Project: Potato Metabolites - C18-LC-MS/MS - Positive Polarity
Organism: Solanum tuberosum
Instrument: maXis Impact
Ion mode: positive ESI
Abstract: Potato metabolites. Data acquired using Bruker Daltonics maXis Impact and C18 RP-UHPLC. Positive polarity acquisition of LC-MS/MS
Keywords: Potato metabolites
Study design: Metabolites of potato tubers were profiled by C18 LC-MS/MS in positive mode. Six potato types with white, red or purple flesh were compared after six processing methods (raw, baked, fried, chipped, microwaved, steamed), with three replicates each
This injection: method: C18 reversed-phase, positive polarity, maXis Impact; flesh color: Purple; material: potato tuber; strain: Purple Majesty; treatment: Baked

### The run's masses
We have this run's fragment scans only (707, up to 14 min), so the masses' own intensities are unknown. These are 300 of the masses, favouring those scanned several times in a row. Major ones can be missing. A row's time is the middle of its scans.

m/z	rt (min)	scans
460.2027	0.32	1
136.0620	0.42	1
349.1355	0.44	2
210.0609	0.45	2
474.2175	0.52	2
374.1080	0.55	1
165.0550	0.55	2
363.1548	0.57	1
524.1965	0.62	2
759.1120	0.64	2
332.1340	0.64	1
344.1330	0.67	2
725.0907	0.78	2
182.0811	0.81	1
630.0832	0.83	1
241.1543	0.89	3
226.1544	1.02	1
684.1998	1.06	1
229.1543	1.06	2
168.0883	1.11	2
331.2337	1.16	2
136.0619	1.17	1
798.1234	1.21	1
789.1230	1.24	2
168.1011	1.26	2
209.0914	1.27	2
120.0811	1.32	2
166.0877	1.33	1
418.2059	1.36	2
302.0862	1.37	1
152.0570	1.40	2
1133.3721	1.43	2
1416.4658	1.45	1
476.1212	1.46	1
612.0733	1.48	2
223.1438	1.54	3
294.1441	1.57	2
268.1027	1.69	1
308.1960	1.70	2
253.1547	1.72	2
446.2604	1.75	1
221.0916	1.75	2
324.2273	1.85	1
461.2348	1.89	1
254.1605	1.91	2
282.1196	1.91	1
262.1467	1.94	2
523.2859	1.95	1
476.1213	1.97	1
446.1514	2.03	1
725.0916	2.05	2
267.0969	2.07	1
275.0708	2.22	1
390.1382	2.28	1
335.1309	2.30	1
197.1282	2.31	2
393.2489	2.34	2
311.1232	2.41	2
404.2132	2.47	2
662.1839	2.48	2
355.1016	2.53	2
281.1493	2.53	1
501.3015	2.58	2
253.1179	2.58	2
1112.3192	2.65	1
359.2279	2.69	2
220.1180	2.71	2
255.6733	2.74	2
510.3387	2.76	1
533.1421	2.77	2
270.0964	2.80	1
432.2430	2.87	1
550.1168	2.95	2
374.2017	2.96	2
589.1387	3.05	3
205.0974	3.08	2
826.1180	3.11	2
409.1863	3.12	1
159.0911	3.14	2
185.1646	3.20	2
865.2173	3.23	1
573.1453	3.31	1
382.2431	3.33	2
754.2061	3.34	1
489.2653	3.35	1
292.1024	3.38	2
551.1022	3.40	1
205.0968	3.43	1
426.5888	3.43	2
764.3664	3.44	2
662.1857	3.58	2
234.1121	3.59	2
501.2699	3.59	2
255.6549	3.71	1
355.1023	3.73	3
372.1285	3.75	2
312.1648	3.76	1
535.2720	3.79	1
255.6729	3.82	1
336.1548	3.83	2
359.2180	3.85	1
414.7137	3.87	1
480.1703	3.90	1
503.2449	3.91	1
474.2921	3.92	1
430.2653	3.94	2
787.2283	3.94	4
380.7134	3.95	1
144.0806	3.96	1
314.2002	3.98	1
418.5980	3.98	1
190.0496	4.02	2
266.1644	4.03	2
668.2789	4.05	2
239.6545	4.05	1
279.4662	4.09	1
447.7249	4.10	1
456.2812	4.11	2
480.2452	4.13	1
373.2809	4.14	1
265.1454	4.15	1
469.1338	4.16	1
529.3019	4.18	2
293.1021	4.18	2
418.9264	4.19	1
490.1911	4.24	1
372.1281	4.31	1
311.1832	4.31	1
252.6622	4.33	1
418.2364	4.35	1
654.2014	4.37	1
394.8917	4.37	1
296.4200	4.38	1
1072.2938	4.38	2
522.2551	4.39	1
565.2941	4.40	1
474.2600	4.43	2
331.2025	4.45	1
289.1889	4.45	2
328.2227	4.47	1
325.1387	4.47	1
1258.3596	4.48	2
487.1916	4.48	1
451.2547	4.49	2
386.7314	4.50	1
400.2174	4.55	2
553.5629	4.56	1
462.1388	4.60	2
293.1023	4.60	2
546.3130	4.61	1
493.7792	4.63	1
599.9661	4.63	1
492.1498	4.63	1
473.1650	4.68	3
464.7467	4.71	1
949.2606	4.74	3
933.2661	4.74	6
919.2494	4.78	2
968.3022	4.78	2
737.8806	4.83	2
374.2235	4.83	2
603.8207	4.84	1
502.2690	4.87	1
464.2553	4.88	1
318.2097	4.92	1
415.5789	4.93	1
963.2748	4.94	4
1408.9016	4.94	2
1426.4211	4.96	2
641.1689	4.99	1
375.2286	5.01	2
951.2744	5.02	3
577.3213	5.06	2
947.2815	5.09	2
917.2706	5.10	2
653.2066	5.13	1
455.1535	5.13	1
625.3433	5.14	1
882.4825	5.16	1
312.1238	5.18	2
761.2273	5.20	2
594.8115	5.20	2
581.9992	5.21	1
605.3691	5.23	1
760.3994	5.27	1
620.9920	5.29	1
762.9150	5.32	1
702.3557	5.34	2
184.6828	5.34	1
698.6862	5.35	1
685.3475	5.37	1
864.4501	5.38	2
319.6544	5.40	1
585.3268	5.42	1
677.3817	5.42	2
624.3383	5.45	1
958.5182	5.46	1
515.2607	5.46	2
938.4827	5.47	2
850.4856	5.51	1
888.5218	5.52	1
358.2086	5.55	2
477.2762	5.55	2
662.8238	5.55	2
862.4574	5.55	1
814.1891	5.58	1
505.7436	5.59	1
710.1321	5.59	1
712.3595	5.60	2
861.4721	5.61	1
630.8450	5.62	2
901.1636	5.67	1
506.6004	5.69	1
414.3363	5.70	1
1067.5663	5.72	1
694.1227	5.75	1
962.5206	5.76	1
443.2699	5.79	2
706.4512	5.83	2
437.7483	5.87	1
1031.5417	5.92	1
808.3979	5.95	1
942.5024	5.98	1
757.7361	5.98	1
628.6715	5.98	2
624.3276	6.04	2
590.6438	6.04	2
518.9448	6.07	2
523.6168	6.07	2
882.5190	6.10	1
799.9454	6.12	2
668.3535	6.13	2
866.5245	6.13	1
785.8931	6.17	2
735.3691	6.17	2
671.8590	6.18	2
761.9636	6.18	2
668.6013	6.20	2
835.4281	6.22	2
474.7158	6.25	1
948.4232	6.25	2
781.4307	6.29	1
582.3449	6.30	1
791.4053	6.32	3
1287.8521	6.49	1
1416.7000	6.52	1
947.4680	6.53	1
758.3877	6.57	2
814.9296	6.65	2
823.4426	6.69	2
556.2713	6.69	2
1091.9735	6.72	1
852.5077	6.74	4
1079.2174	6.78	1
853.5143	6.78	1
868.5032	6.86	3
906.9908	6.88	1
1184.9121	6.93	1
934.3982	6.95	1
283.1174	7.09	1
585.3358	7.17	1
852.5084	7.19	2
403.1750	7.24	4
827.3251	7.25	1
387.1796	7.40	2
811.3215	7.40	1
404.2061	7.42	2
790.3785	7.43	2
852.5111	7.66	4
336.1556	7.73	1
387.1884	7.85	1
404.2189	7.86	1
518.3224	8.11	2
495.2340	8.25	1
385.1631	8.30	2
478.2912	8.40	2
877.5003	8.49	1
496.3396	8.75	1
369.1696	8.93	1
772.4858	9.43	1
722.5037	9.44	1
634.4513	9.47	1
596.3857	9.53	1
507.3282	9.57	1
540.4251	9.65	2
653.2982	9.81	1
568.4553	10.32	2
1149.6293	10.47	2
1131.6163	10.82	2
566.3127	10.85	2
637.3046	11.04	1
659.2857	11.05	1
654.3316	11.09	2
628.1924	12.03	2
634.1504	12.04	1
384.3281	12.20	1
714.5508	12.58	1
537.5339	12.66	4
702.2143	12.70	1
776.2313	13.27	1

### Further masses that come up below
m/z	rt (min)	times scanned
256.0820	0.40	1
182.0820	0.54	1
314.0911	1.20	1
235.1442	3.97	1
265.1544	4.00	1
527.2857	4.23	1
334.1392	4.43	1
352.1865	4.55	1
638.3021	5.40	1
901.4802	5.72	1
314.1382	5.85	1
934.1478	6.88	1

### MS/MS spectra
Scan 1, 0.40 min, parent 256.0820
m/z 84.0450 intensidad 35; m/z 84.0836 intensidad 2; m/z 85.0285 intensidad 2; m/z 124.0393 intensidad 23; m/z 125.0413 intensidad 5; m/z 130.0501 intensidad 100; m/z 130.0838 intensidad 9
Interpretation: [M+H]+ of C11H13NO6, probably ribosylnicotinic acid, O=C([O-])c1ccc[n+](C2OC(CO)C(O)C2O)c1. Confidence 0.70.
Candidates for C11H13NO6 [M+H]+, with the chance of each: 0.70 ribosylnicotinic acid, O=C([O-])c1ccc[n+](C2OC(CO)C(O)C2O)c1; 0.30 none of these
Peak formulas, by exact mass: 130.0501 C5H8NO3+; 124.0393 C6H6NO2+ (*[n+]1cccc(C(=O)[O-])c1); 84.0450 C4H6NO+

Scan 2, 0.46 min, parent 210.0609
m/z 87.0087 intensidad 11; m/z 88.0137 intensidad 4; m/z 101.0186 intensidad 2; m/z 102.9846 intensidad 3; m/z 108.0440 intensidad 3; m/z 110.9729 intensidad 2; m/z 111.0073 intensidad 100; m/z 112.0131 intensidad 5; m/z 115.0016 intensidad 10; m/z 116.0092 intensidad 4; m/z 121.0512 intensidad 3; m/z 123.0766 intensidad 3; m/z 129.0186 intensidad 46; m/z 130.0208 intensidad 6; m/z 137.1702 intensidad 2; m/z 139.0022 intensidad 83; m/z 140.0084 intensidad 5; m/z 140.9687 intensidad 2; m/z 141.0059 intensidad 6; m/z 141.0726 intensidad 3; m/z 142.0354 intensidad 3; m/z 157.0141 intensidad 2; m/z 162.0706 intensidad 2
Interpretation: [M+NH4]+ of C6H8O7, probably Citric acid, O=C(O)CC(O)(CC(=O)O)C(=O)O. Confidence 0.78. Class: Carboxylic acids and derivatives.
Candidates for C6H8O7 [M+NH4]+, with the chance of each: 0.78 Citric acid, O=C(O)CC(O)(CC(=O)O)C(=O)O; 0.22 none of these
Peak formulas, by exact mass: 129.0186 C5H5O4+; 115.0016 C4H3O4+; 111.0073 C5H3O3+

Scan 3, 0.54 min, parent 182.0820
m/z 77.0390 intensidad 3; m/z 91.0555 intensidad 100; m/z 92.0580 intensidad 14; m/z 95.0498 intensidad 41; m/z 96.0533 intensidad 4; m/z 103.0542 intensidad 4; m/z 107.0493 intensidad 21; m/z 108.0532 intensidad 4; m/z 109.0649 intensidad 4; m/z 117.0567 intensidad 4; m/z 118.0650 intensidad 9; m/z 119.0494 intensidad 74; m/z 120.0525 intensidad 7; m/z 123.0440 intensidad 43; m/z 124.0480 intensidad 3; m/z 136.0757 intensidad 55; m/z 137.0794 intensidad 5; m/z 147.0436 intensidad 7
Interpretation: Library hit: Tyrosine; C9H11NO3; [M+H]+; NC(Cc1ccc(O)cc1)C(=O)O. Class: Carboxylic acids and derivatives.
Peak formulas, by exact mass: 136.0757 C8H10NO+ tyrosine immonium; 123.0440 C7H7O2+; 119.0494 C8H7O+; 107.0493 C7H7O+ hydroxybenzyl; 95.0498 C6H7O+ (*c1ccc(O)cc1); 77.0390 C6H5+ phenyl

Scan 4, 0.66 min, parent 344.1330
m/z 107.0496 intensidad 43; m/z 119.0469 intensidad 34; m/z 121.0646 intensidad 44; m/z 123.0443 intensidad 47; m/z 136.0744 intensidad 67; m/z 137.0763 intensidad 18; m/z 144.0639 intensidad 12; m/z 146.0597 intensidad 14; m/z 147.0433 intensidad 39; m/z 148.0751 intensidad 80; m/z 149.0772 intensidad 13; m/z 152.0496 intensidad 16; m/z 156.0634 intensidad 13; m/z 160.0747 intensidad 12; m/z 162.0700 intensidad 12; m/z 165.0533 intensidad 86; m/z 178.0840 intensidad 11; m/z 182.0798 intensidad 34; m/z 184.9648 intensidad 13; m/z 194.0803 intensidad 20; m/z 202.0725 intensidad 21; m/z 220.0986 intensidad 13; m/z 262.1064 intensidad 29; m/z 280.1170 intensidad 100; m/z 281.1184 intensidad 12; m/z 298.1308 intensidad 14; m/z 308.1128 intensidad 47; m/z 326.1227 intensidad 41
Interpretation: Likely N-Fructosyl tyrosine, O=C(O)C(Cc1ccc(O)cc1)NCC1(O)OC(CO)C(O)C1O or a close isomer (C15H21NO8, [M+H]+). Confidence 0.79. Class: Carboxylic acids and derivatives.
Candidates for C15H21NO8 [M+H]+, with the chance of each: 0.16 N-(1-deoxy-fructopyranos-1-yl)-tyrosine betaine, O=C(O)C(Cc1ccc(O)cc1)NCC1(O)OCC(O)C(O)C1O; 0.16 N-Fructosyl tyrosine, O=C(O)C(Cc1ccc(O)cc1)NCC1(O)OC(CO)C(O)C1O; 0.04 O=C(O)C(Cc1ccc(O)cc1)NCC(=O)C(O)C(O)C(O)CO; 0.64 none of these
Peak formulas, by exact mass: 326.1227 C15H20NO7+; 308.1128 C15H18NO6+; 280.1170 C14H18NO5+; 262.1064 C14H16NO4+; 194.0803 C10H12NO3+; 182.0798 C9H12NO3+; 160.0747 C10H10NO+; 152.0496 C11H6N+; 148.0751 C9H10NO+; 147.0433 C9H7O2+; 146.0597 C9H8NO+; 123.0443 C7H7O2+; 121.0646 C8H9O+; 107.0496 C7H7O+

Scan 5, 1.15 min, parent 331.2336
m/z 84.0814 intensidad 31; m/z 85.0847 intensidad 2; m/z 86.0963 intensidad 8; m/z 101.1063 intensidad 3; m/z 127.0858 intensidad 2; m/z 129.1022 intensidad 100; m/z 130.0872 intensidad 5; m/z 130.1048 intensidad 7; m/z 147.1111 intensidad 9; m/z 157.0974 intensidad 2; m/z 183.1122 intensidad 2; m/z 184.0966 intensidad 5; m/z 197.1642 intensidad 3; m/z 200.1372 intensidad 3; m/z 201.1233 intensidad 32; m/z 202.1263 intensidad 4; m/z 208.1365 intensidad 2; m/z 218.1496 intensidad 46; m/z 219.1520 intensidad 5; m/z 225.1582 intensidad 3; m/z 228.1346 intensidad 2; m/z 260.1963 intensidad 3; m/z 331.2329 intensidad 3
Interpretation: [M+H]+ of C15H30N4O4; a weak lead is Lys-Leu-Ala, CC(C)CC(NC(=O)C(N)CCCCN)C(=O)NC(C)C(=O)O or something close to it. Confidence 0.51.
Peak formulas, by exact mass: 331.2329 C15H31N4O4+ (precursor); 218.1496 C9H20N3O3+; 201.1233 C9H17N2O3+; 184.0966 C9H14NO3+; 130.0872 C6H12NO2+; 86.0963 C5H12N+; 84.0814 C5H10N+

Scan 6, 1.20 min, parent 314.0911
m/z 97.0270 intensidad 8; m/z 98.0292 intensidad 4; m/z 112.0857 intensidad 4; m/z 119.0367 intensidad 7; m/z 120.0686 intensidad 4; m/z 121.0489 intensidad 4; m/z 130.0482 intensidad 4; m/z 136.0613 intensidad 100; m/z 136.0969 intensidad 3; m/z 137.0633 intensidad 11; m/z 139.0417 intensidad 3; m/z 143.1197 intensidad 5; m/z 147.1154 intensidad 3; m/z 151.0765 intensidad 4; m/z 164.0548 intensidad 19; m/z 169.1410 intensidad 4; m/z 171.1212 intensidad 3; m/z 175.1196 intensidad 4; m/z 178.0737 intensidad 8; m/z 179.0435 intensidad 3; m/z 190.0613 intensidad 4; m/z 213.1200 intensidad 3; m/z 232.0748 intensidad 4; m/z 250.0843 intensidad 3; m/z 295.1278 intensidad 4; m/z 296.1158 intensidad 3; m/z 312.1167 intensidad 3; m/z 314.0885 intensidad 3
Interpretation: Tentatively 5'-Deoxy-5'-(methylsulfinyl)adenosine, C[S+]([O-])CC1OC(n2cnc3c(N)ncnc32)C(O)C1O (C11H15N5O4S, [M+H]+). Confidence 0.55.
Candidates for C11H15N5O4S [M+H]+, with the chance of each: 0.55 5'-Deoxy-5'-(methylsulfinyl)adenosine, C[S+]([O-])CC1OC(n2cnc3c(N)ncnc32)C(O)C1O; 0.45 none of these

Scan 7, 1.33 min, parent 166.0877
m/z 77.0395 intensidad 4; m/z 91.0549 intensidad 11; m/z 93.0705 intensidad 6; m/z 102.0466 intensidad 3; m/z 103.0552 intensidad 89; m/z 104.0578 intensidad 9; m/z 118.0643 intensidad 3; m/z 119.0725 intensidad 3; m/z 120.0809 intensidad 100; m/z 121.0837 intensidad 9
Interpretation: Phenylalanine, NC(Cc1ccccc1)C(=O)O; C9H11NO2, [M+H]+. No standard was run. Confidence 0.93. Class: Carboxylic acids and derivatives.
Candidates for C9H11NO2 [M+H]+, with the chance of each: 0.93 Phenylalanine, NC(Cc1ccccc1)C(=O)O; 0.07 none of these
Peak formulas, by exact mass: 120.0809 C8H10N+ phenylalanine immonium; 103.0552 C8H7+; 93.0705 C7H9+ (*Cc1ccccc1); 91.0549 C7H7+ benzyl/tropylium

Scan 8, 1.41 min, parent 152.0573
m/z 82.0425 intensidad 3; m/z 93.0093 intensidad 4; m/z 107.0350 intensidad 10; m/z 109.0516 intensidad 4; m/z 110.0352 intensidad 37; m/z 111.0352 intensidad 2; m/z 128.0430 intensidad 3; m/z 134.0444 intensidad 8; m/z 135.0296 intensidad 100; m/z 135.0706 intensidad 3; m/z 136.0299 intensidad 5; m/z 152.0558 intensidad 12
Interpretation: Level 2: guanine | C5H5N5O | [M+H]+ | Nc1nc(=O)c2[nH]cnc2[nH]1 The isomer Isoguanine (Nc1nc(=O)[nH]c2nc[nH]c12) fits about as well. (Organoheterocyclic compounds > Imidazopyrimidines).
Peak formulas, by exact mass: 152.0558 C5H6N5O+ (precursor); 135.0296 C5H3N4O+; 110.0352 C4H4N3O+; 109.0516 C4H5N4+

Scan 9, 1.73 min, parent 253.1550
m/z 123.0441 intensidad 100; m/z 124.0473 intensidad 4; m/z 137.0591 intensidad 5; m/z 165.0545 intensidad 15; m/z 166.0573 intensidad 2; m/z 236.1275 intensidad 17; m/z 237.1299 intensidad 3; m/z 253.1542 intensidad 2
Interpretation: [M+H]+ of C13H20N2O3, probably N-(4-aminobutyl)-3-(3,4-dihydroxyphenyl)propanimidic acid, NCCCCNC(=O)CCc1ccc(O)c(O)c1. Confidence 0.73. Class: Phenols.
Candidates for C13H20N2O3 [M+H]+, with the chance of each: 0.73 N-(4-aminobutyl)-3-(3,4-dihydroxyphenyl)propanimidic acid, NCCCCNC(=O)CCc1ccc(O)c(O)c1; 0.27 none of these
Peak formulas, by exact mass: 253.1542 C13H21N2O3+ (precursor); 236.1275 C13H18NO3+; 165.0545 C9H9O3+ (*C(=O)CCc1ccc(O)c(O)c1); 137.0591 C8H9O2+ (*CCc1ccc(O)c(O)c1); 123.0441 C7H7O2+ (*Cc1ccc(O)c(O)c1)

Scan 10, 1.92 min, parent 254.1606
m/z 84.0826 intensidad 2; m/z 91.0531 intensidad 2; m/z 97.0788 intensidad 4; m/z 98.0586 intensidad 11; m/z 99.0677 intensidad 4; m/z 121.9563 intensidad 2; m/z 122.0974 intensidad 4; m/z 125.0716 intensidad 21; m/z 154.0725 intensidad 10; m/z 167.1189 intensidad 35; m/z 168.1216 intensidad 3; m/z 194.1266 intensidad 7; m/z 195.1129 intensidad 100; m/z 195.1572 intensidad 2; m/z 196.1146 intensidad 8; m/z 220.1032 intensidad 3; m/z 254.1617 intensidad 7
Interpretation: [M+H]+ of C11H19N5O2; a weak lead is Verpacamide A, NC(N)=NCCCC1NC(=O)C2CCCN2C1=O or something close to it. Confidence 0.66. Class: Carboxylic acids and derivatives.
Peak formulas, by exact mass: 254.1617 C11H20N5O2+ (precursor); 195.1129 C10H15N2O2+; 154.0725 C5H8N5O+; 125.0716 C6H9N2O+

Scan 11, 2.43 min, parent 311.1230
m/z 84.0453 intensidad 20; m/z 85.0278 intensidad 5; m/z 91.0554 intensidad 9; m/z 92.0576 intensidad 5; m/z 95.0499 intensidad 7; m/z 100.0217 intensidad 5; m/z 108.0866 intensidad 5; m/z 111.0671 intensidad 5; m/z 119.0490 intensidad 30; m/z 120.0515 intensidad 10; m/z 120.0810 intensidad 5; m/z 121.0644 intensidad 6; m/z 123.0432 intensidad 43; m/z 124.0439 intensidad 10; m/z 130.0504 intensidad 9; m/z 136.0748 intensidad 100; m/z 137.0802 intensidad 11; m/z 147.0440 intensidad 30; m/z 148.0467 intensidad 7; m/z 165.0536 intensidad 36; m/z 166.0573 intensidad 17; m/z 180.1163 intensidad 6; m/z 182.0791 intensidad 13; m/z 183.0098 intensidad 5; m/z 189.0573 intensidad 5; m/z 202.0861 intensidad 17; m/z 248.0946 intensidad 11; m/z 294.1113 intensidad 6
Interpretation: C14H18N2O6, [M+H]+: Glutamyltyrosine or an isomer (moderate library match). NC(CCC(O)=NC(Cc1ccc(O)cc1)C(=O)O)C(=O)O. Belongs to Carboxylic acids and derivatives.
Peak formulas, by exact mass: 202.0861 C12H12NO2+; 165.0536 C9H9O3+; 147.0440 C9H7O2+; 136.0748 C8H10NO+; 130.0504 C5H8NO3+; 123.0432 C7H7O2+; 119.0490 C8H7O+; 95.0499 C6H7O+; 84.0453 C4H6NO+

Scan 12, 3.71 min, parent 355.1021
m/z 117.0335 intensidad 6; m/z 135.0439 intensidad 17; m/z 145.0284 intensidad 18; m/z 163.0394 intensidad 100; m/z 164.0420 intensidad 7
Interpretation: [M+H]+ of Chlorogenic Acid (C16H18O9); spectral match. O=C(C=Cc1ccc(O)c(O)c1)OC1CC(O)(C(=O)O)CC(O)C1O The spectrum does not separate it from Cryptochlorogenic acid (O=C(C=Cc1ccc(O)c(O)c1)OC1C(O)CC(O)(C(=O)O)CC1O).
Peak formulas, by exact mass: 163.0394 C9H7O3+; 145.0284 C9H5O2+; 135.0439 C8H7O2+; 117.0335 C8H5O+

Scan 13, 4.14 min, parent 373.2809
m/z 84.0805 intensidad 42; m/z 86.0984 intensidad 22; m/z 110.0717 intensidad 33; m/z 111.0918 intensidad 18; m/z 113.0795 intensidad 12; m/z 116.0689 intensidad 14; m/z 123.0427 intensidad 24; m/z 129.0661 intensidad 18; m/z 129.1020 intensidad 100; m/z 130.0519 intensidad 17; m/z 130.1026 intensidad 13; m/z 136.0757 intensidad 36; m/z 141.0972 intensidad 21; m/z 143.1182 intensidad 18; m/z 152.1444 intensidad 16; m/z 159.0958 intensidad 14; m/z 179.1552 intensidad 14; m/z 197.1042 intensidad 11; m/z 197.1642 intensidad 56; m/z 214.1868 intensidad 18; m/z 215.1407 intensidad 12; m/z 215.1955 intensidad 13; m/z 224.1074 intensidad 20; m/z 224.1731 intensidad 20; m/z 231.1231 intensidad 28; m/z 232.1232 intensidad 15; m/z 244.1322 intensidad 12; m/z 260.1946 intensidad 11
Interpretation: [M+H]+ of C18H36N4O4; a weak lead is Leu-Lys-Leu, CC(C)CC(N)C(=O)NC(CCCCN)C(=O)NC(CC(C)C)C(=O)O or something close to it. This scan alone may not settle the call. Confidence 0.51.
Peak formulas, by exact mass: 197.1642 C11H21N2O+; 179.1552 C11H19N2+; 143.1182 C7H15N2O+; 136.0757 C8H10NO+; 130.0519 C8H6N2+•; 129.0661 C5H9N2O2+; 123.0427 C5H5N3O+•; 111.0918 C6H11N2+; 110.0717 C5H8N3+; 84.0805 C5H10N+

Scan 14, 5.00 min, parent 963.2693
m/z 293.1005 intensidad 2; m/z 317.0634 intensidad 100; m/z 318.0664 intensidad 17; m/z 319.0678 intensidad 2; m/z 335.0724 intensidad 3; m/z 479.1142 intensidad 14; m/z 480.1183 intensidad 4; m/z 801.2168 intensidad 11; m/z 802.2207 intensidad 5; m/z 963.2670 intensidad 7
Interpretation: [M]+ of C44H51O24; a weak lead is COc1cc(C=CC(=O)OC2C(C)OC(OCC3OC(Oc4cc5c(OC6OC(CO)C(O)C(O)C6O)cc(O)cc5[o+]c4-c4cc(O)c(O)c(OC)c4)C(O)C(O)C3O)C(O)C2O)ccc1O or something close to it. Confidence 0.53. Class: Flavonoids.
Candidates for C44H51O24 [M]+, with the chance of each: 0.33 COc1cc(C=CC(=O)OC2C(C)OC(OCC3OC(Oc4cc5c(OC6OC(CO)C(O)C(O)C6O)cc(O)cc5[o+]c4-c4cc(O)c(O)c(OC)c4)C(O)C(O)C3O)C(O)C2O)ccc1O; 0.04 COc1ccc(C=CC(=O)OC2C(C)OC(OCC3OC(Oc4cc5c(OC6OC(CO)C(O)C(O)C6O)cc(O)cc5[o+]c4-c4cc(O)c(O)c(OC)c4)C(O)C(O)C3O)C(O)C2O)cc1O; 0.04 COc1cc(C=CC(=O)OC2C(O)C(C)OC(OC3C(CO)OC(Oc4cc5c(OC6OC(CO)C(O)C(O)C6O)cc(O)cc5[o+]c4-c4cc(O)c(O)c(OC)c4)C(O)C3O)C2O)ccc1O; 0.59 none of these
Peak formulas, by exact mass: 963.2670 C44H51O24+ (precursor); 479.1142 C29H19O7+; 317.0634 C16H13O7+

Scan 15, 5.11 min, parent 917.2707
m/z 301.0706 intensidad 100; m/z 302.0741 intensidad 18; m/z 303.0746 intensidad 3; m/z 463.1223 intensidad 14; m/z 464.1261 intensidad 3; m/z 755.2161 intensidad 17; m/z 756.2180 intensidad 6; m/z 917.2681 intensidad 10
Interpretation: Level 2: C43H49O22 | [M]+ | COc1cc(-c2[o+]c3cccc(OC4OC(CO)C(O)C(O)C4O)c3cc2OC2OC(COC3OC(C)C(OC(=O)C=Cc4ccc(O)cc4)C(O)C3O)C(O)C(O)C2O)cc(O)c1O No standard was run, so an isomer is possible.
Peak formulas, by exact mass: 917.2681 C43H49O22+ (precursor); 755.2161 C37H39O17+; 463.1223 C22H23O11+; 301.0706 C16H13O6+

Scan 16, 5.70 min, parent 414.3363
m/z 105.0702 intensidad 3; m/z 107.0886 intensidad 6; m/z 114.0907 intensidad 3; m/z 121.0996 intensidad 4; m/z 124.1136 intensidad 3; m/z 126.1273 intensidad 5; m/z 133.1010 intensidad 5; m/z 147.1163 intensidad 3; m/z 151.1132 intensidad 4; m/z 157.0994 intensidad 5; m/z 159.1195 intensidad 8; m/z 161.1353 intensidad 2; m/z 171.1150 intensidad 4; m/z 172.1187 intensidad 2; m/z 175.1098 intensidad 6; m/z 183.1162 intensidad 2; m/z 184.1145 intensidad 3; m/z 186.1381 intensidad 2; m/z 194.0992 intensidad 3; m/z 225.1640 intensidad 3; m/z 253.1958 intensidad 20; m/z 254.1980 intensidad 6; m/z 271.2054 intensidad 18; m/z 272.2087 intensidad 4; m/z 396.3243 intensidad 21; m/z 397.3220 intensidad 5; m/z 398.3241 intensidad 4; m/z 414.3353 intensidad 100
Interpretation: [M+H]+ of C27H43NO2; a weak lead is Solasodine, CC1CCC2(NC1)OC1CC3C4CC=C5CC(O)CCC5(C)C4CCC3(C)C1C2C or something close to it. Confidence 0.52. Class: Steroids and steroid derivatives. This scan alone may not settle the call.
Candidates for C27H43NO2 [M+H]+, with the chance of each: 0.09 Solasodine, CC1CCC2(NC1)OC1CC3C4CC=C5CC(O)CCC5(C)C4CCC3(C)C1C2C; 0.07 CC1CCNC2(C1)OC1CC3C4CC=C5CC(O)CCC5(C)C4CCC3(C)C1C2C; 0.05 CC1CCC2(NC1)OC1CC3C4CC=C5CC(O)CCC5(C)C4CCC3C1(C)C2C; 0.04 CC1CCC2C(C)C3C(CC4C5CC=C6CC(O)CCC6(C)C5CCC43C)ON2C1; 0.04 CC1CC=C(C(C)C2C(O)CC3C4CC=C5CC(O)CCC5(C)C4CCC32C)NC1; 0.71 none of these
Peak formulas, by exact mass: 414.3353 C27H44NO2+ (precursor); 396.3243 C27H42NO+; 271.2054 C19H27O+; 253.1958 C19H25+; 225.1640 C17H21+; 183.1162 C14H15+; 147.1163 C11H15+; 133.1010 C10H13+; 126.1273 C8H16N+; 114.0907 C6H12NO+; 105.0702 C8H9+

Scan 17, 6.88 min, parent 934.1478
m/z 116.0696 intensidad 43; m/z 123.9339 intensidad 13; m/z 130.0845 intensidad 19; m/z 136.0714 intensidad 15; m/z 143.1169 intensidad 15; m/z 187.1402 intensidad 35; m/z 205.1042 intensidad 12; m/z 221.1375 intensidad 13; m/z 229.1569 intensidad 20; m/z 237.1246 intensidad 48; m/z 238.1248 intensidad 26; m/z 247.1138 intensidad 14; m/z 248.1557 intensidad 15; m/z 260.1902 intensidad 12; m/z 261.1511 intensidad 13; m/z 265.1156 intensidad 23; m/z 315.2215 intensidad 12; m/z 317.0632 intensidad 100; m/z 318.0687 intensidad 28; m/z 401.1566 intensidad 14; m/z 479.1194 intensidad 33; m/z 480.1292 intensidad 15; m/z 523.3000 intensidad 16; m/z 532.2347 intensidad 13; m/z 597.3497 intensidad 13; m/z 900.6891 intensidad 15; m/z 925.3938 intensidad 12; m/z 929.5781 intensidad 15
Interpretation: Tentatively 3-Hydroxy-3-methylglutaryl-CoA, CC(O)(CC(=O)O)CC(=O)SCCNC(=O)CCNC(=O)C(O)C(C)(C)COP(=O)(O)OP(=O)(O)OCC1OC(n2cnc3c(N)ncnc32)C(O)C1OP(=O)(O)O (C27H44N7O20P3S, [M+Na]+). This scan alone may not settle the call. Confidence 0.52.
Candidates for C27H44N7O20P3S [M+Na]+, with the chance of each: 0.52 3-Hydroxy-3-methylglutaryl-CoA, CC(O)(CC(=O)O)CC(=O)SCCNC(=O)CCNC(=O)C(O)C(C)(C)COP(=O)(O)OP(=O)(O)OCC1OC(n2cnc3c(N)ncnc32)C(O)C1OP(=O)(O)O; 0.48 none of these
Peak formulas, by exact mass: 260.1902 C11H26N5S+; 143.1169 C7H15N2O+; 136.0714 C3H10N3O3+; 116.0696 C5H10NO2+

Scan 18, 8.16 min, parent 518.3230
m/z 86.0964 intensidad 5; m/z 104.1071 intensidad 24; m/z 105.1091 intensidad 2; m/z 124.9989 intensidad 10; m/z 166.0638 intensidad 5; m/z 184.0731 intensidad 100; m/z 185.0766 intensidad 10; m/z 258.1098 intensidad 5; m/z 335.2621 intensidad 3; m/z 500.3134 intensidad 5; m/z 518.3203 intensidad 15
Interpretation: Level 3: LPC 18:3 | C26H48NO7P | [M+H]+.
Peak formulas, by exact mass: 518.3203 C26H49NO7P+ (precursor); 500.3134 C26H47NO6P+; 258.1098 C8H21NO6P+; 184.0731 C5H15NO4P+; 166.0638 C12H8N+; 124.9989 C2H6O4P+; 104.1071 C5H14NO+; 86.0964 C5H12N+

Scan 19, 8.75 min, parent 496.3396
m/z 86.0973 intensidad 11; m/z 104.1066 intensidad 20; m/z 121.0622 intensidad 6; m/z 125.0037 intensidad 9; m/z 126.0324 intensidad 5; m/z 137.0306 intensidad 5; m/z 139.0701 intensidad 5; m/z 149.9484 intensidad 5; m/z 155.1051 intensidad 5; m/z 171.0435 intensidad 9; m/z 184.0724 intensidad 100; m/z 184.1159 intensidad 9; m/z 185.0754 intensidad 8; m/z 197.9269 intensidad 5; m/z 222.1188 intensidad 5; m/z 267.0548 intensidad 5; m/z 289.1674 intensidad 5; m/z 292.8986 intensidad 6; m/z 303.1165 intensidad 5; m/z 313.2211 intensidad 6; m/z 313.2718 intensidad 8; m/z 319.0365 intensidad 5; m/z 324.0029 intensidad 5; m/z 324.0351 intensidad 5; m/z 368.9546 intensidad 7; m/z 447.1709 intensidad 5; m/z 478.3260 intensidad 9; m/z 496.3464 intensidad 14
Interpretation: LPC 16:0, C24H50NO7P, [M+H]+; lysophosphatidylcholine by its class-specific fragments. Branching and the place of the chain on the backbone are not determined.
Peak formulas, by exact mass: 478.3260 C24H49NO6P+; 313.2718 C19H37O3+; 184.0724 C5H15NO4P+; 171.0435 C11H7O2+; 126.0324 C2H9NO3P+; 104.1066 C5H14NO+; 86.0973 C5H12N+

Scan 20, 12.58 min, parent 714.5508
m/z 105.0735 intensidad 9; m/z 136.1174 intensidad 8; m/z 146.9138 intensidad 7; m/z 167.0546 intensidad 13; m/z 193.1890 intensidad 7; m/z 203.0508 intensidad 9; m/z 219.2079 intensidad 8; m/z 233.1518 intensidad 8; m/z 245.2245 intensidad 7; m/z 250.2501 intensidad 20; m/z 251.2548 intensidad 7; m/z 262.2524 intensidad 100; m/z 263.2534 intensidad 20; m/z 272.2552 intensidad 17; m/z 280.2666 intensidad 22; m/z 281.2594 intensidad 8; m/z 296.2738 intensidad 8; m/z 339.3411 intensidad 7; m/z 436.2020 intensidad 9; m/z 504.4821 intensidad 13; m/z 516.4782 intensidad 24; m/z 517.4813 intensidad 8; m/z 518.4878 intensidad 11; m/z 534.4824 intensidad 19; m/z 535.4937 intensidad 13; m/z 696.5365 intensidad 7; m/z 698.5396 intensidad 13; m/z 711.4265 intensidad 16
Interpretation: A weak lead: HexCer 34:2;O3, C40H75NO9, [M+H]+. This scan alone may not settle the call. Confidence 0.69.
Peak formulas, by exact mass: 696.5365 C40H74NO8+; 534.4824 C38H62O+•; 516.4782 C34H62NO2+; 262.2524 C18H32N+; 245.2245 C18H29+; 167.0546 C5H11O6+

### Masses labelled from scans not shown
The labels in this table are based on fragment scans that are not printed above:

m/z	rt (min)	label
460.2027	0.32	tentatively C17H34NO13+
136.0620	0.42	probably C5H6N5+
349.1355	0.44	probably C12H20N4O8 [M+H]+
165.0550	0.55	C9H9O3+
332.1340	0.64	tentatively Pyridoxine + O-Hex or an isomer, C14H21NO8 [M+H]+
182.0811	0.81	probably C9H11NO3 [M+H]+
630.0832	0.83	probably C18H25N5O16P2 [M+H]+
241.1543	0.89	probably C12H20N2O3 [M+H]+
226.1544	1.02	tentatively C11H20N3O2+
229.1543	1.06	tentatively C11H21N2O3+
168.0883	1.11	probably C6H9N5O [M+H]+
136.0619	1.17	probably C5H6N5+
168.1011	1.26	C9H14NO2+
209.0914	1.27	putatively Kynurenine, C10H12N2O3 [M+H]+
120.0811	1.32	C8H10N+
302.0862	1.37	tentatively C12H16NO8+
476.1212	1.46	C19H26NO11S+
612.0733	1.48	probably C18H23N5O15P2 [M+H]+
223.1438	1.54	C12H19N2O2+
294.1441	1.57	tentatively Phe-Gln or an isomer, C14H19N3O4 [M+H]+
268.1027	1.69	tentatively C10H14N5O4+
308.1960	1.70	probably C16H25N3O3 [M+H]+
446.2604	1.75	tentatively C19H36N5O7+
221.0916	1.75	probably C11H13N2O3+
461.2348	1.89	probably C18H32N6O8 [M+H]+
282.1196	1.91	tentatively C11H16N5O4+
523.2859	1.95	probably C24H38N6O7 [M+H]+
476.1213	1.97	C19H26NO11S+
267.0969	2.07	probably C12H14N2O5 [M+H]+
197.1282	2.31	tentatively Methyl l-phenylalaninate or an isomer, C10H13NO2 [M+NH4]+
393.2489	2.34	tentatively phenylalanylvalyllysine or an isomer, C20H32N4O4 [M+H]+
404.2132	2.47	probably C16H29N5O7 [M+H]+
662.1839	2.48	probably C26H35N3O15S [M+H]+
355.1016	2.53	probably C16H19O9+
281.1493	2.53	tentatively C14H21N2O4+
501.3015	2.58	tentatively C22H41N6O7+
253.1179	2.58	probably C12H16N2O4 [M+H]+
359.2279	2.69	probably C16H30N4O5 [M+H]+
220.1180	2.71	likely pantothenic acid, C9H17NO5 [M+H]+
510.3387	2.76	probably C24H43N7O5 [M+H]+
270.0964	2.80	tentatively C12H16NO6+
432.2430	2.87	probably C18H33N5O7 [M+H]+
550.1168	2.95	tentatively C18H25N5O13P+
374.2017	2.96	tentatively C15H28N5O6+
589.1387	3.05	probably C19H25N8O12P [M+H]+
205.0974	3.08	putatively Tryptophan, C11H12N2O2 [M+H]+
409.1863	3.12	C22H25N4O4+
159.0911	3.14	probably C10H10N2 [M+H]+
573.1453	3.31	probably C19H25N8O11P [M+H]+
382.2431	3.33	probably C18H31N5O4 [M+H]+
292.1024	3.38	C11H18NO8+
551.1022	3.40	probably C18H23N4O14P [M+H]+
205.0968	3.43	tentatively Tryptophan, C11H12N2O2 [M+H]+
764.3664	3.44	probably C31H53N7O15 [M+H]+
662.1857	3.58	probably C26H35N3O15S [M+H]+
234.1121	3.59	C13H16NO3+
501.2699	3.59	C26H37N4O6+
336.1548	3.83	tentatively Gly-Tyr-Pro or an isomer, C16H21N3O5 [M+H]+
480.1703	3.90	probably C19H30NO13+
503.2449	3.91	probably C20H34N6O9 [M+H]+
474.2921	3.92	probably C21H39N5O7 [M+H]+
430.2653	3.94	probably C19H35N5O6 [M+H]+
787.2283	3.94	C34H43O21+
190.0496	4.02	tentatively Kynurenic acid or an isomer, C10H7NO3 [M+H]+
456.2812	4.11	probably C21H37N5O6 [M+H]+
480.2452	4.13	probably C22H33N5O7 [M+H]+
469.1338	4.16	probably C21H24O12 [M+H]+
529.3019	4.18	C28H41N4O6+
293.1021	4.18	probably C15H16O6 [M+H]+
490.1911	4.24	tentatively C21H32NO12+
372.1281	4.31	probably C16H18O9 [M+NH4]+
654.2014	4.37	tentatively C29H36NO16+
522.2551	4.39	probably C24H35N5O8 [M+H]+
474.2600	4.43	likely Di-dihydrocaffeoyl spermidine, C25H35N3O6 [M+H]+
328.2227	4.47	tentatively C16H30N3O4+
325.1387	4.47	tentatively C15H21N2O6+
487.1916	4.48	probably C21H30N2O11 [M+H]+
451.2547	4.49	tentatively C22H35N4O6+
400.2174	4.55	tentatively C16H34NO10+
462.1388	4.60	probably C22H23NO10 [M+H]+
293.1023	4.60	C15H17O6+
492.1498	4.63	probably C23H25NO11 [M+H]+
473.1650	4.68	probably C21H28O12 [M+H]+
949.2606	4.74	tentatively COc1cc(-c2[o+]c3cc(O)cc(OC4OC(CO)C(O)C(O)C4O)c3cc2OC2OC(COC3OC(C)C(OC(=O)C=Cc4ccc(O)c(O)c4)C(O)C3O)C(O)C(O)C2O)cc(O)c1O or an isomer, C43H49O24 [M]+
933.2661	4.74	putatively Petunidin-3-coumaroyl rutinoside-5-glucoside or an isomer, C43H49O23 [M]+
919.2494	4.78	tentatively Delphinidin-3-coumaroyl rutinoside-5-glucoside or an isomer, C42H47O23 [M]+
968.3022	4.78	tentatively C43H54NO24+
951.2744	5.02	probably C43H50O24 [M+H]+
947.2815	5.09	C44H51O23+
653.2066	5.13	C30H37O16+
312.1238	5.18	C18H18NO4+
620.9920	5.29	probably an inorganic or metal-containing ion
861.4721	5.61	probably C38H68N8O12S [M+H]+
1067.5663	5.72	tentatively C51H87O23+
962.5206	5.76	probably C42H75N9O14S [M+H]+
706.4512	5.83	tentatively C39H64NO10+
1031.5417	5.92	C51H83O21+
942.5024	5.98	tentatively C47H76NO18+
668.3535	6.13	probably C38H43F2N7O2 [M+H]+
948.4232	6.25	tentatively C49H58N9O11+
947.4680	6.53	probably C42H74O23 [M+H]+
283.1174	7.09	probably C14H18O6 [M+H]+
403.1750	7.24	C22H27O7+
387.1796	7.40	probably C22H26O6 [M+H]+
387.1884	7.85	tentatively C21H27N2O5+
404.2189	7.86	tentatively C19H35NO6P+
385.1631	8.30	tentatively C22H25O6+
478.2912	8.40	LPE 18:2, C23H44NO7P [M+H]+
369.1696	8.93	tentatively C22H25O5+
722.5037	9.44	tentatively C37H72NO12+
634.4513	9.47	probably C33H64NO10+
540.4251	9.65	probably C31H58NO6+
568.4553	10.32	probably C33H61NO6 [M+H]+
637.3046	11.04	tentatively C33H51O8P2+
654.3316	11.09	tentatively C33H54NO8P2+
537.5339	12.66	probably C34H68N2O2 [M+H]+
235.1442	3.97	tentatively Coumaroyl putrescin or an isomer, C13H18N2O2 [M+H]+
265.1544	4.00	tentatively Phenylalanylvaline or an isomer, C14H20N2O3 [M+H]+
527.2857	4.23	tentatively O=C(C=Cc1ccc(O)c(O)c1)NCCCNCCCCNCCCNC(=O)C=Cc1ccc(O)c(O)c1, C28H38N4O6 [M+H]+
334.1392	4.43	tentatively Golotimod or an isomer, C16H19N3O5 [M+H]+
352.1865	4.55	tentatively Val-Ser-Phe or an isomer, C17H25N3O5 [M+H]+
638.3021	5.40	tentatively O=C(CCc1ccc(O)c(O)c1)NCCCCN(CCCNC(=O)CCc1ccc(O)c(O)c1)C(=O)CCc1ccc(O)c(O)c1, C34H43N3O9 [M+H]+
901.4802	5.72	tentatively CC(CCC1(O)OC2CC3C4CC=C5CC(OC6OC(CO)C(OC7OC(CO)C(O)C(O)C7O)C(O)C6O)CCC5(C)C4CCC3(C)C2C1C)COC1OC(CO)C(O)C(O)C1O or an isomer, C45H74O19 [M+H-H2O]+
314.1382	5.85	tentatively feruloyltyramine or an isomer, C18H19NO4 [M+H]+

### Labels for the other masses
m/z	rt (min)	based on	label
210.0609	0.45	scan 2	likely Citric acid, C6H8O7 [M+NH4]+
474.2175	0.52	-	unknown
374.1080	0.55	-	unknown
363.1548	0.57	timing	probably [2M+H]+ of the molecule that gives 182.0820 (putatively Tyrosine)
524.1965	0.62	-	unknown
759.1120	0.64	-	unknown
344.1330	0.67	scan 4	likely N-Fructosyl tyrosine or an isomer, C15H21NO8 [M+H]+
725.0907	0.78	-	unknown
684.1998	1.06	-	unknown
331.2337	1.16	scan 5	tentatively Lys-Leu-Ala or an isomer, C15H30N4O4 [M+H]+
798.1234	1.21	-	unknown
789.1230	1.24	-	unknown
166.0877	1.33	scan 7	Phenylalanine, C9H11NO2 [M+H]+
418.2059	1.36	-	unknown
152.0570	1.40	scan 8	putatively guanine or an isomer, C5H5N5O [M+H]+
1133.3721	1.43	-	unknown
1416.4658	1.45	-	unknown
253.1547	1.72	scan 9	likely N-(4-aminobutyl)-3-(3,4-dihydroxyphenyl)propanimidic acid, C13H20N2O3 [M+H]+
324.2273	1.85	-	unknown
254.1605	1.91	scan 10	tentatively Verpacamide A or an isomer, C11H19N5O2 [M+H]+
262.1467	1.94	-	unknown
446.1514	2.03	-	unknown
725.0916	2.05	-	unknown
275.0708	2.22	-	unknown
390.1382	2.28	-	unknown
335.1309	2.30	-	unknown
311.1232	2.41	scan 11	tentatively Glutamyltyrosine or an isomer, C14H18N2O6 [M+H]+
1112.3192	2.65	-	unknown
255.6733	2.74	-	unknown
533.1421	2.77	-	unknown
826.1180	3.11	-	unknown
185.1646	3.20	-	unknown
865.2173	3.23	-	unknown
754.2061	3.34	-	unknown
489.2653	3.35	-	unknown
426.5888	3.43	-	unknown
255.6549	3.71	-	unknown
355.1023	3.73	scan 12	putatively Chlorogenic Acid or an isomer, C16H18O9 [M+H]+
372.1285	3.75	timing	probably [M+NH4]+ of the molecule that gives 355.1023 (putatively Chlorogenic Acid or an isomer)
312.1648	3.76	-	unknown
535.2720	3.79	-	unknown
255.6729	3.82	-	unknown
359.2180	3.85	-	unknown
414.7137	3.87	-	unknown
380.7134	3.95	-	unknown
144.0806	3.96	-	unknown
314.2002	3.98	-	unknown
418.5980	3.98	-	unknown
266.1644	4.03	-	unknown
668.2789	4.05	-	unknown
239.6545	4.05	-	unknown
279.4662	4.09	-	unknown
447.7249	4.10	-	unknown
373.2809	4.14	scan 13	tentatively Leu-Lys-Leu or an isomer, C18H36N4O4 [M+H]+
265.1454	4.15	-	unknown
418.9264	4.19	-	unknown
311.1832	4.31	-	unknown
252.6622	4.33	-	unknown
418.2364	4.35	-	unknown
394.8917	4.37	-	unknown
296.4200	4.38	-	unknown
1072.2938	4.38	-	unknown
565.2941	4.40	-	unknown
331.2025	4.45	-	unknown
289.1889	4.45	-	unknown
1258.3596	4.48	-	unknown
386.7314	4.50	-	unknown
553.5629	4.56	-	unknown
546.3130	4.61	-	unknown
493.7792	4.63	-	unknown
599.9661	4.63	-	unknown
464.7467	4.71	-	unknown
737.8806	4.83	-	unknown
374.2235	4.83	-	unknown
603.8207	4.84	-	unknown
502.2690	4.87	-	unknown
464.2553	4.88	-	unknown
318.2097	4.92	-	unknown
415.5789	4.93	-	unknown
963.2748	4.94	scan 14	tentatively COc1cc(C=CC(=O)OC2C(C)OC(OCC3OC(Oc4cc5c(OC6OC(CO)C(O)C(O)C6O)cc(O)cc5[o+]c4-c4cc(O)c(O)c(OC)c4)C(O)C(O)C3O)C(O)C2O)ccc1O or an isomer, C44H51O24 [M]+
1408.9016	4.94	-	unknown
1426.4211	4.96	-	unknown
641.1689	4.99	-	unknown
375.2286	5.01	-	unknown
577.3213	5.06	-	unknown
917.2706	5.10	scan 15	putatively COc1cc(-c2[o+]c3cccc(OC4OC(CO)C(O)C(O)C4O)c3cc2OC2OC(COC3OC(C)C(OC(=O)C=Cc4ccc(O)cc4)C(O)C3O)C(O)C(O)C2O)cc(O)c1O or an isomer, C43H49O22 [M]+
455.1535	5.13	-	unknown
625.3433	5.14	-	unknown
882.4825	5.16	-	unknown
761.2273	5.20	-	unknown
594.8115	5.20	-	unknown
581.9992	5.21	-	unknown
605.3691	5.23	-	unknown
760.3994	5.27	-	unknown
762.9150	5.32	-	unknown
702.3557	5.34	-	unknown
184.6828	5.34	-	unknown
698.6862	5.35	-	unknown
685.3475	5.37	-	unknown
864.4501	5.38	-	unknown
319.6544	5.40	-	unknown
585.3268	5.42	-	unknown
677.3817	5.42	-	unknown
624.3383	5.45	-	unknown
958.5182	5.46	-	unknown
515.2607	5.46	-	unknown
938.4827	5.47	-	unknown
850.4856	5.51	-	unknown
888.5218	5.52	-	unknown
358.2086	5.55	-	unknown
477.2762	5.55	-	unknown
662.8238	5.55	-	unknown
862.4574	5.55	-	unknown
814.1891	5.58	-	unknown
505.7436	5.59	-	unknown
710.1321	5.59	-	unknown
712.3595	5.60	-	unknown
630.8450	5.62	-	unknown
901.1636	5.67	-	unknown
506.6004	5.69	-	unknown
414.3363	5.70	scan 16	tentatively Solasodine or an isomer, C27H43NO2 [M+H]+
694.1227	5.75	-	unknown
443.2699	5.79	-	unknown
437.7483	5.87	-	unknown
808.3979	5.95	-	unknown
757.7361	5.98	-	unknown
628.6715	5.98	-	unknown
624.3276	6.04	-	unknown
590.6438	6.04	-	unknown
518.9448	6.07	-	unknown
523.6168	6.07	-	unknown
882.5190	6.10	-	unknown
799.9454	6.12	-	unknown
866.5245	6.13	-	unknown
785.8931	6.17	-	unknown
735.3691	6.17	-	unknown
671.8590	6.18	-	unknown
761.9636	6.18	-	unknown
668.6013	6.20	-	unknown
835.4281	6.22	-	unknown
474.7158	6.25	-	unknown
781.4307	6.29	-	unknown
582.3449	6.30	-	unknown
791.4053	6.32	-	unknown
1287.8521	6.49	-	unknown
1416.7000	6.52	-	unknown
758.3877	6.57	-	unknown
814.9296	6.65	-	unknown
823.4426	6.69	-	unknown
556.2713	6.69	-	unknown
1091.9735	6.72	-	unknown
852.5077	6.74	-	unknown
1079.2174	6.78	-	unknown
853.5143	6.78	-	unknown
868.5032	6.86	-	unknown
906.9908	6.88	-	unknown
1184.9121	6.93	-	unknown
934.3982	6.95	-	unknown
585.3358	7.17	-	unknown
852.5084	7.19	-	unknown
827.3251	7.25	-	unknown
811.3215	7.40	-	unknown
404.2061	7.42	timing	probably [M+NH4]+ of the molecule that gives 387.1796 (C22H26O6)
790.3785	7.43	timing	probably [2M+NH4]+ of the molecule that gives 387.1796 (C22H26O6)
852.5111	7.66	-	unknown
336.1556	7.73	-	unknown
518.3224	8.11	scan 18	LPC 18:3, C26H48NO7P [M+H]+
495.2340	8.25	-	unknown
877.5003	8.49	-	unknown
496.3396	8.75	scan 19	LPC 16:0, C24H50NO7P [M+H]+
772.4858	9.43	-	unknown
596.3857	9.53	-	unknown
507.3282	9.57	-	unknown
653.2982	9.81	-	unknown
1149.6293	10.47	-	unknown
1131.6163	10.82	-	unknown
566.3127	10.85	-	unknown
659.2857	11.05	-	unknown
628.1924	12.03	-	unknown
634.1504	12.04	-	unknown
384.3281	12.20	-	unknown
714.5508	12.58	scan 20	tentatively HexCer 34:2;O3, C40H75NO9 [M+H]+
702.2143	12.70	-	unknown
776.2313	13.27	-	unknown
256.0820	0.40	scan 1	likely ribosylnicotinic acid, C11H13NO6 [M+H]+
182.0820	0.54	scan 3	putatively Tyrosine, C9H11NO3 [M+H]+
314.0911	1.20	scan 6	tentatively 5'-Deoxy-5'-(methylsulfinyl)adenosine, C11H15N5O4S [M+H]+
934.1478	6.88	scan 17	tentatively 3-Hydroxy-3-methylglutaryl-CoA, C27H44N7O20P3S [M+Na]+

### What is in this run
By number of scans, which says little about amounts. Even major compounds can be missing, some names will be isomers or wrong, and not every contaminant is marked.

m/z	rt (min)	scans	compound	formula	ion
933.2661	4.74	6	putatively Petunidin-3-coumaroyl rutinoside-5-glucoside or an isomer	C43H49O23	[M]+
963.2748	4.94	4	tentatively COc1cc(C=CC(=O)OC2C(C)OC(OCC3OC(Oc4cc5c(OC6OC(CO)C(O)C(O)C6O)cc(O)cc5[o+]c4-c4cc(O)c(O)c(OC)c4)C(O)C(O)C3O)C(O)C2O)ccc1O or an isomer	C44H51O24	[M]+
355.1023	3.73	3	putatively Chlorogenic Acid or an isomer	C16H18O9	[M+H]+
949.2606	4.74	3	tentatively COc1cc(-c2[o+]c3cc(O)cc(OC4OC(CO)C(O)C(O)C4O)c3cc2OC2OC(COC3OC(C)C(OC(=O)C=Cc4ccc(O)c(O)c4)C(O)C3O)C(O)C(O)C2O)cc(O)c1O or an isomer	C43H49O24	[M]+
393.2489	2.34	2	tentatively phenylalanylvalyllysine or an isomer	C20H32N4O4	[M+H]+
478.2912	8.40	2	LPE 18:2	C23H44NO7P	[M+H]+
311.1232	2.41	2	tentatively Glutamyltyrosine or an isomer	C14H18N2O6	[M+H]+
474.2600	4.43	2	likely Di-dihydrocaffeoyl spermidine	C25H35N3O6	[M+H]+
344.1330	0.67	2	likely N-Fructosyl tyrosine or an isomer	C15H21NO8	[M+H]+
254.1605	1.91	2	tentatively Verpacamide A or an isomer	C11H19N5O2	[M+H]+
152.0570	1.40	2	putatively guanine or an isomer	C5H5N5O	[M+H]+
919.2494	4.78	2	tentatively Delphinidin-3-coumaroyl rutinoside-5-glucoside or an isomer	C42H47O23	[M]+
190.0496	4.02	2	tentatively Kynurenic acid or an isomer	C10H7NO3	[M+H]+
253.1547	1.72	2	likely N-(4-aminobutyl)-3-(3,4-dihydroxyphenyl)propanimidic acid	C13H20N2O3	[M+H]+
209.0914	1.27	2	putatively Kynurenine	C10H12N2O3	[M+H]+
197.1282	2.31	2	tentatively Methyl l-phenylalaninate or an isomer	C10H13NO2	[M+NH4]+
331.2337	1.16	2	tentatively Lys-Leu-Ala or an isomer	C15H30N4O4	[M+H]+
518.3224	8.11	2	LPC 18:3	C26H48NO7P	[M+H]+
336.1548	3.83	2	tentatively Gly-Tyr-Pro or an isomer	C16H21N3O5	[M+H]+
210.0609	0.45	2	likely Citric acid	C6H8O7	[M+NH4]+
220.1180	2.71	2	likely pantothenic acid	C9H17NO5	[M+H]+
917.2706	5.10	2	putatively COc1cc(-c2[o+]c3cccc(OC4OC(CO)C(O)C(O)C4O)c3cc2OC2OC(COC3OC(C)C(OC(=O)C=Cc4ccc(O)cc4)C(O)C3O)C(O)C(O)C2O)cc(O)c1O or an isomer	C43H49O22	[M]+
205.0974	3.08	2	putatively Tryptophan	C11H12N2O2	[M+H]+
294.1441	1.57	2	tentatively Phe-Gln or an isomer	C14H19N3O4	[M+H]+
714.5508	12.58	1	tentatively HexCer 34:2;O3	C40H75NO9	[M+H]+
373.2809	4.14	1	tentatively Leu-Lys-Leu or an isomer	C18H36N4O4	[M+H]+
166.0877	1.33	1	Phenylalanine	C9H11NO2	[M+H]+
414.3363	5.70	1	tentatively Solasodine or an isomer	C27H43NO2	[M+H]+
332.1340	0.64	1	tentatively Pyridoxine + O-Hex or an isomer	C14H21NO8	[M+H]+
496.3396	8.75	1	LPC 16:0	C24H50NO7P	[M+H]+
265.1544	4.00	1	tentatively Phenylalanylvaline or an isomer	C14H20N2O3	[M+H]+
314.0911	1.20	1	tentatively 5'-Deoxy-5'-(methylsulfinyl)adenosine	C11H15N5O4S	[M+H]+
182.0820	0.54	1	putatively Tyrosine	C9H11NO3	[M+H]+
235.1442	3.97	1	tentatively Coumaroyl putrescin or an isomer	C13H18N2O2	[M+H]+
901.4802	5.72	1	tentatively CC(CCC1(O)OC2CC3C4CC=C5CC(OC6OC(CO)C(OC7OC(CO)C(O)C(O)C7O)C(O)C6O)CCC5(C)C4CCC3(C)C2C1C)COC1OC(CO)C(O)C(O)C1O or an isomer	C45H74O19	[M+H-H2O]+
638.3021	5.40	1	tentatively O=C(CCc1ccc(O)c(O)c1)NCCCCN(CCCNC(=O)CCc1ccc(O)c(O)c1)C(=O)CCc1ccc(O)c(O)c1	C34H43N3O9	[M+H]+
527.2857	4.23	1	tentatively O=C(C=Cc1ccc(O)c(O)c1)NCCCNCCCCNCCCNC(=O)C=Cc1ccc(O)c(O)c1	C28H38N4O6	[M+H]+
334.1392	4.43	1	tentatively Golotimod or an isomer	C16H19N3O5	[M+H]+
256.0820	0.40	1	likely ribosylnicotinic acid	C11H13NO6	[M+H]+
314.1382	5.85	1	tentatively feruloyltyramine or an isomer	C18H19NO4	[M+H]+
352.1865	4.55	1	tentatively Val-Ser-Phe or an isomer	C17H25N3O5	[M+H]+
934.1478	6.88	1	tentatively 3-Hydroxy-3-methylglutaryl-CoA	C27H44N7O20P3S	[M+Na]+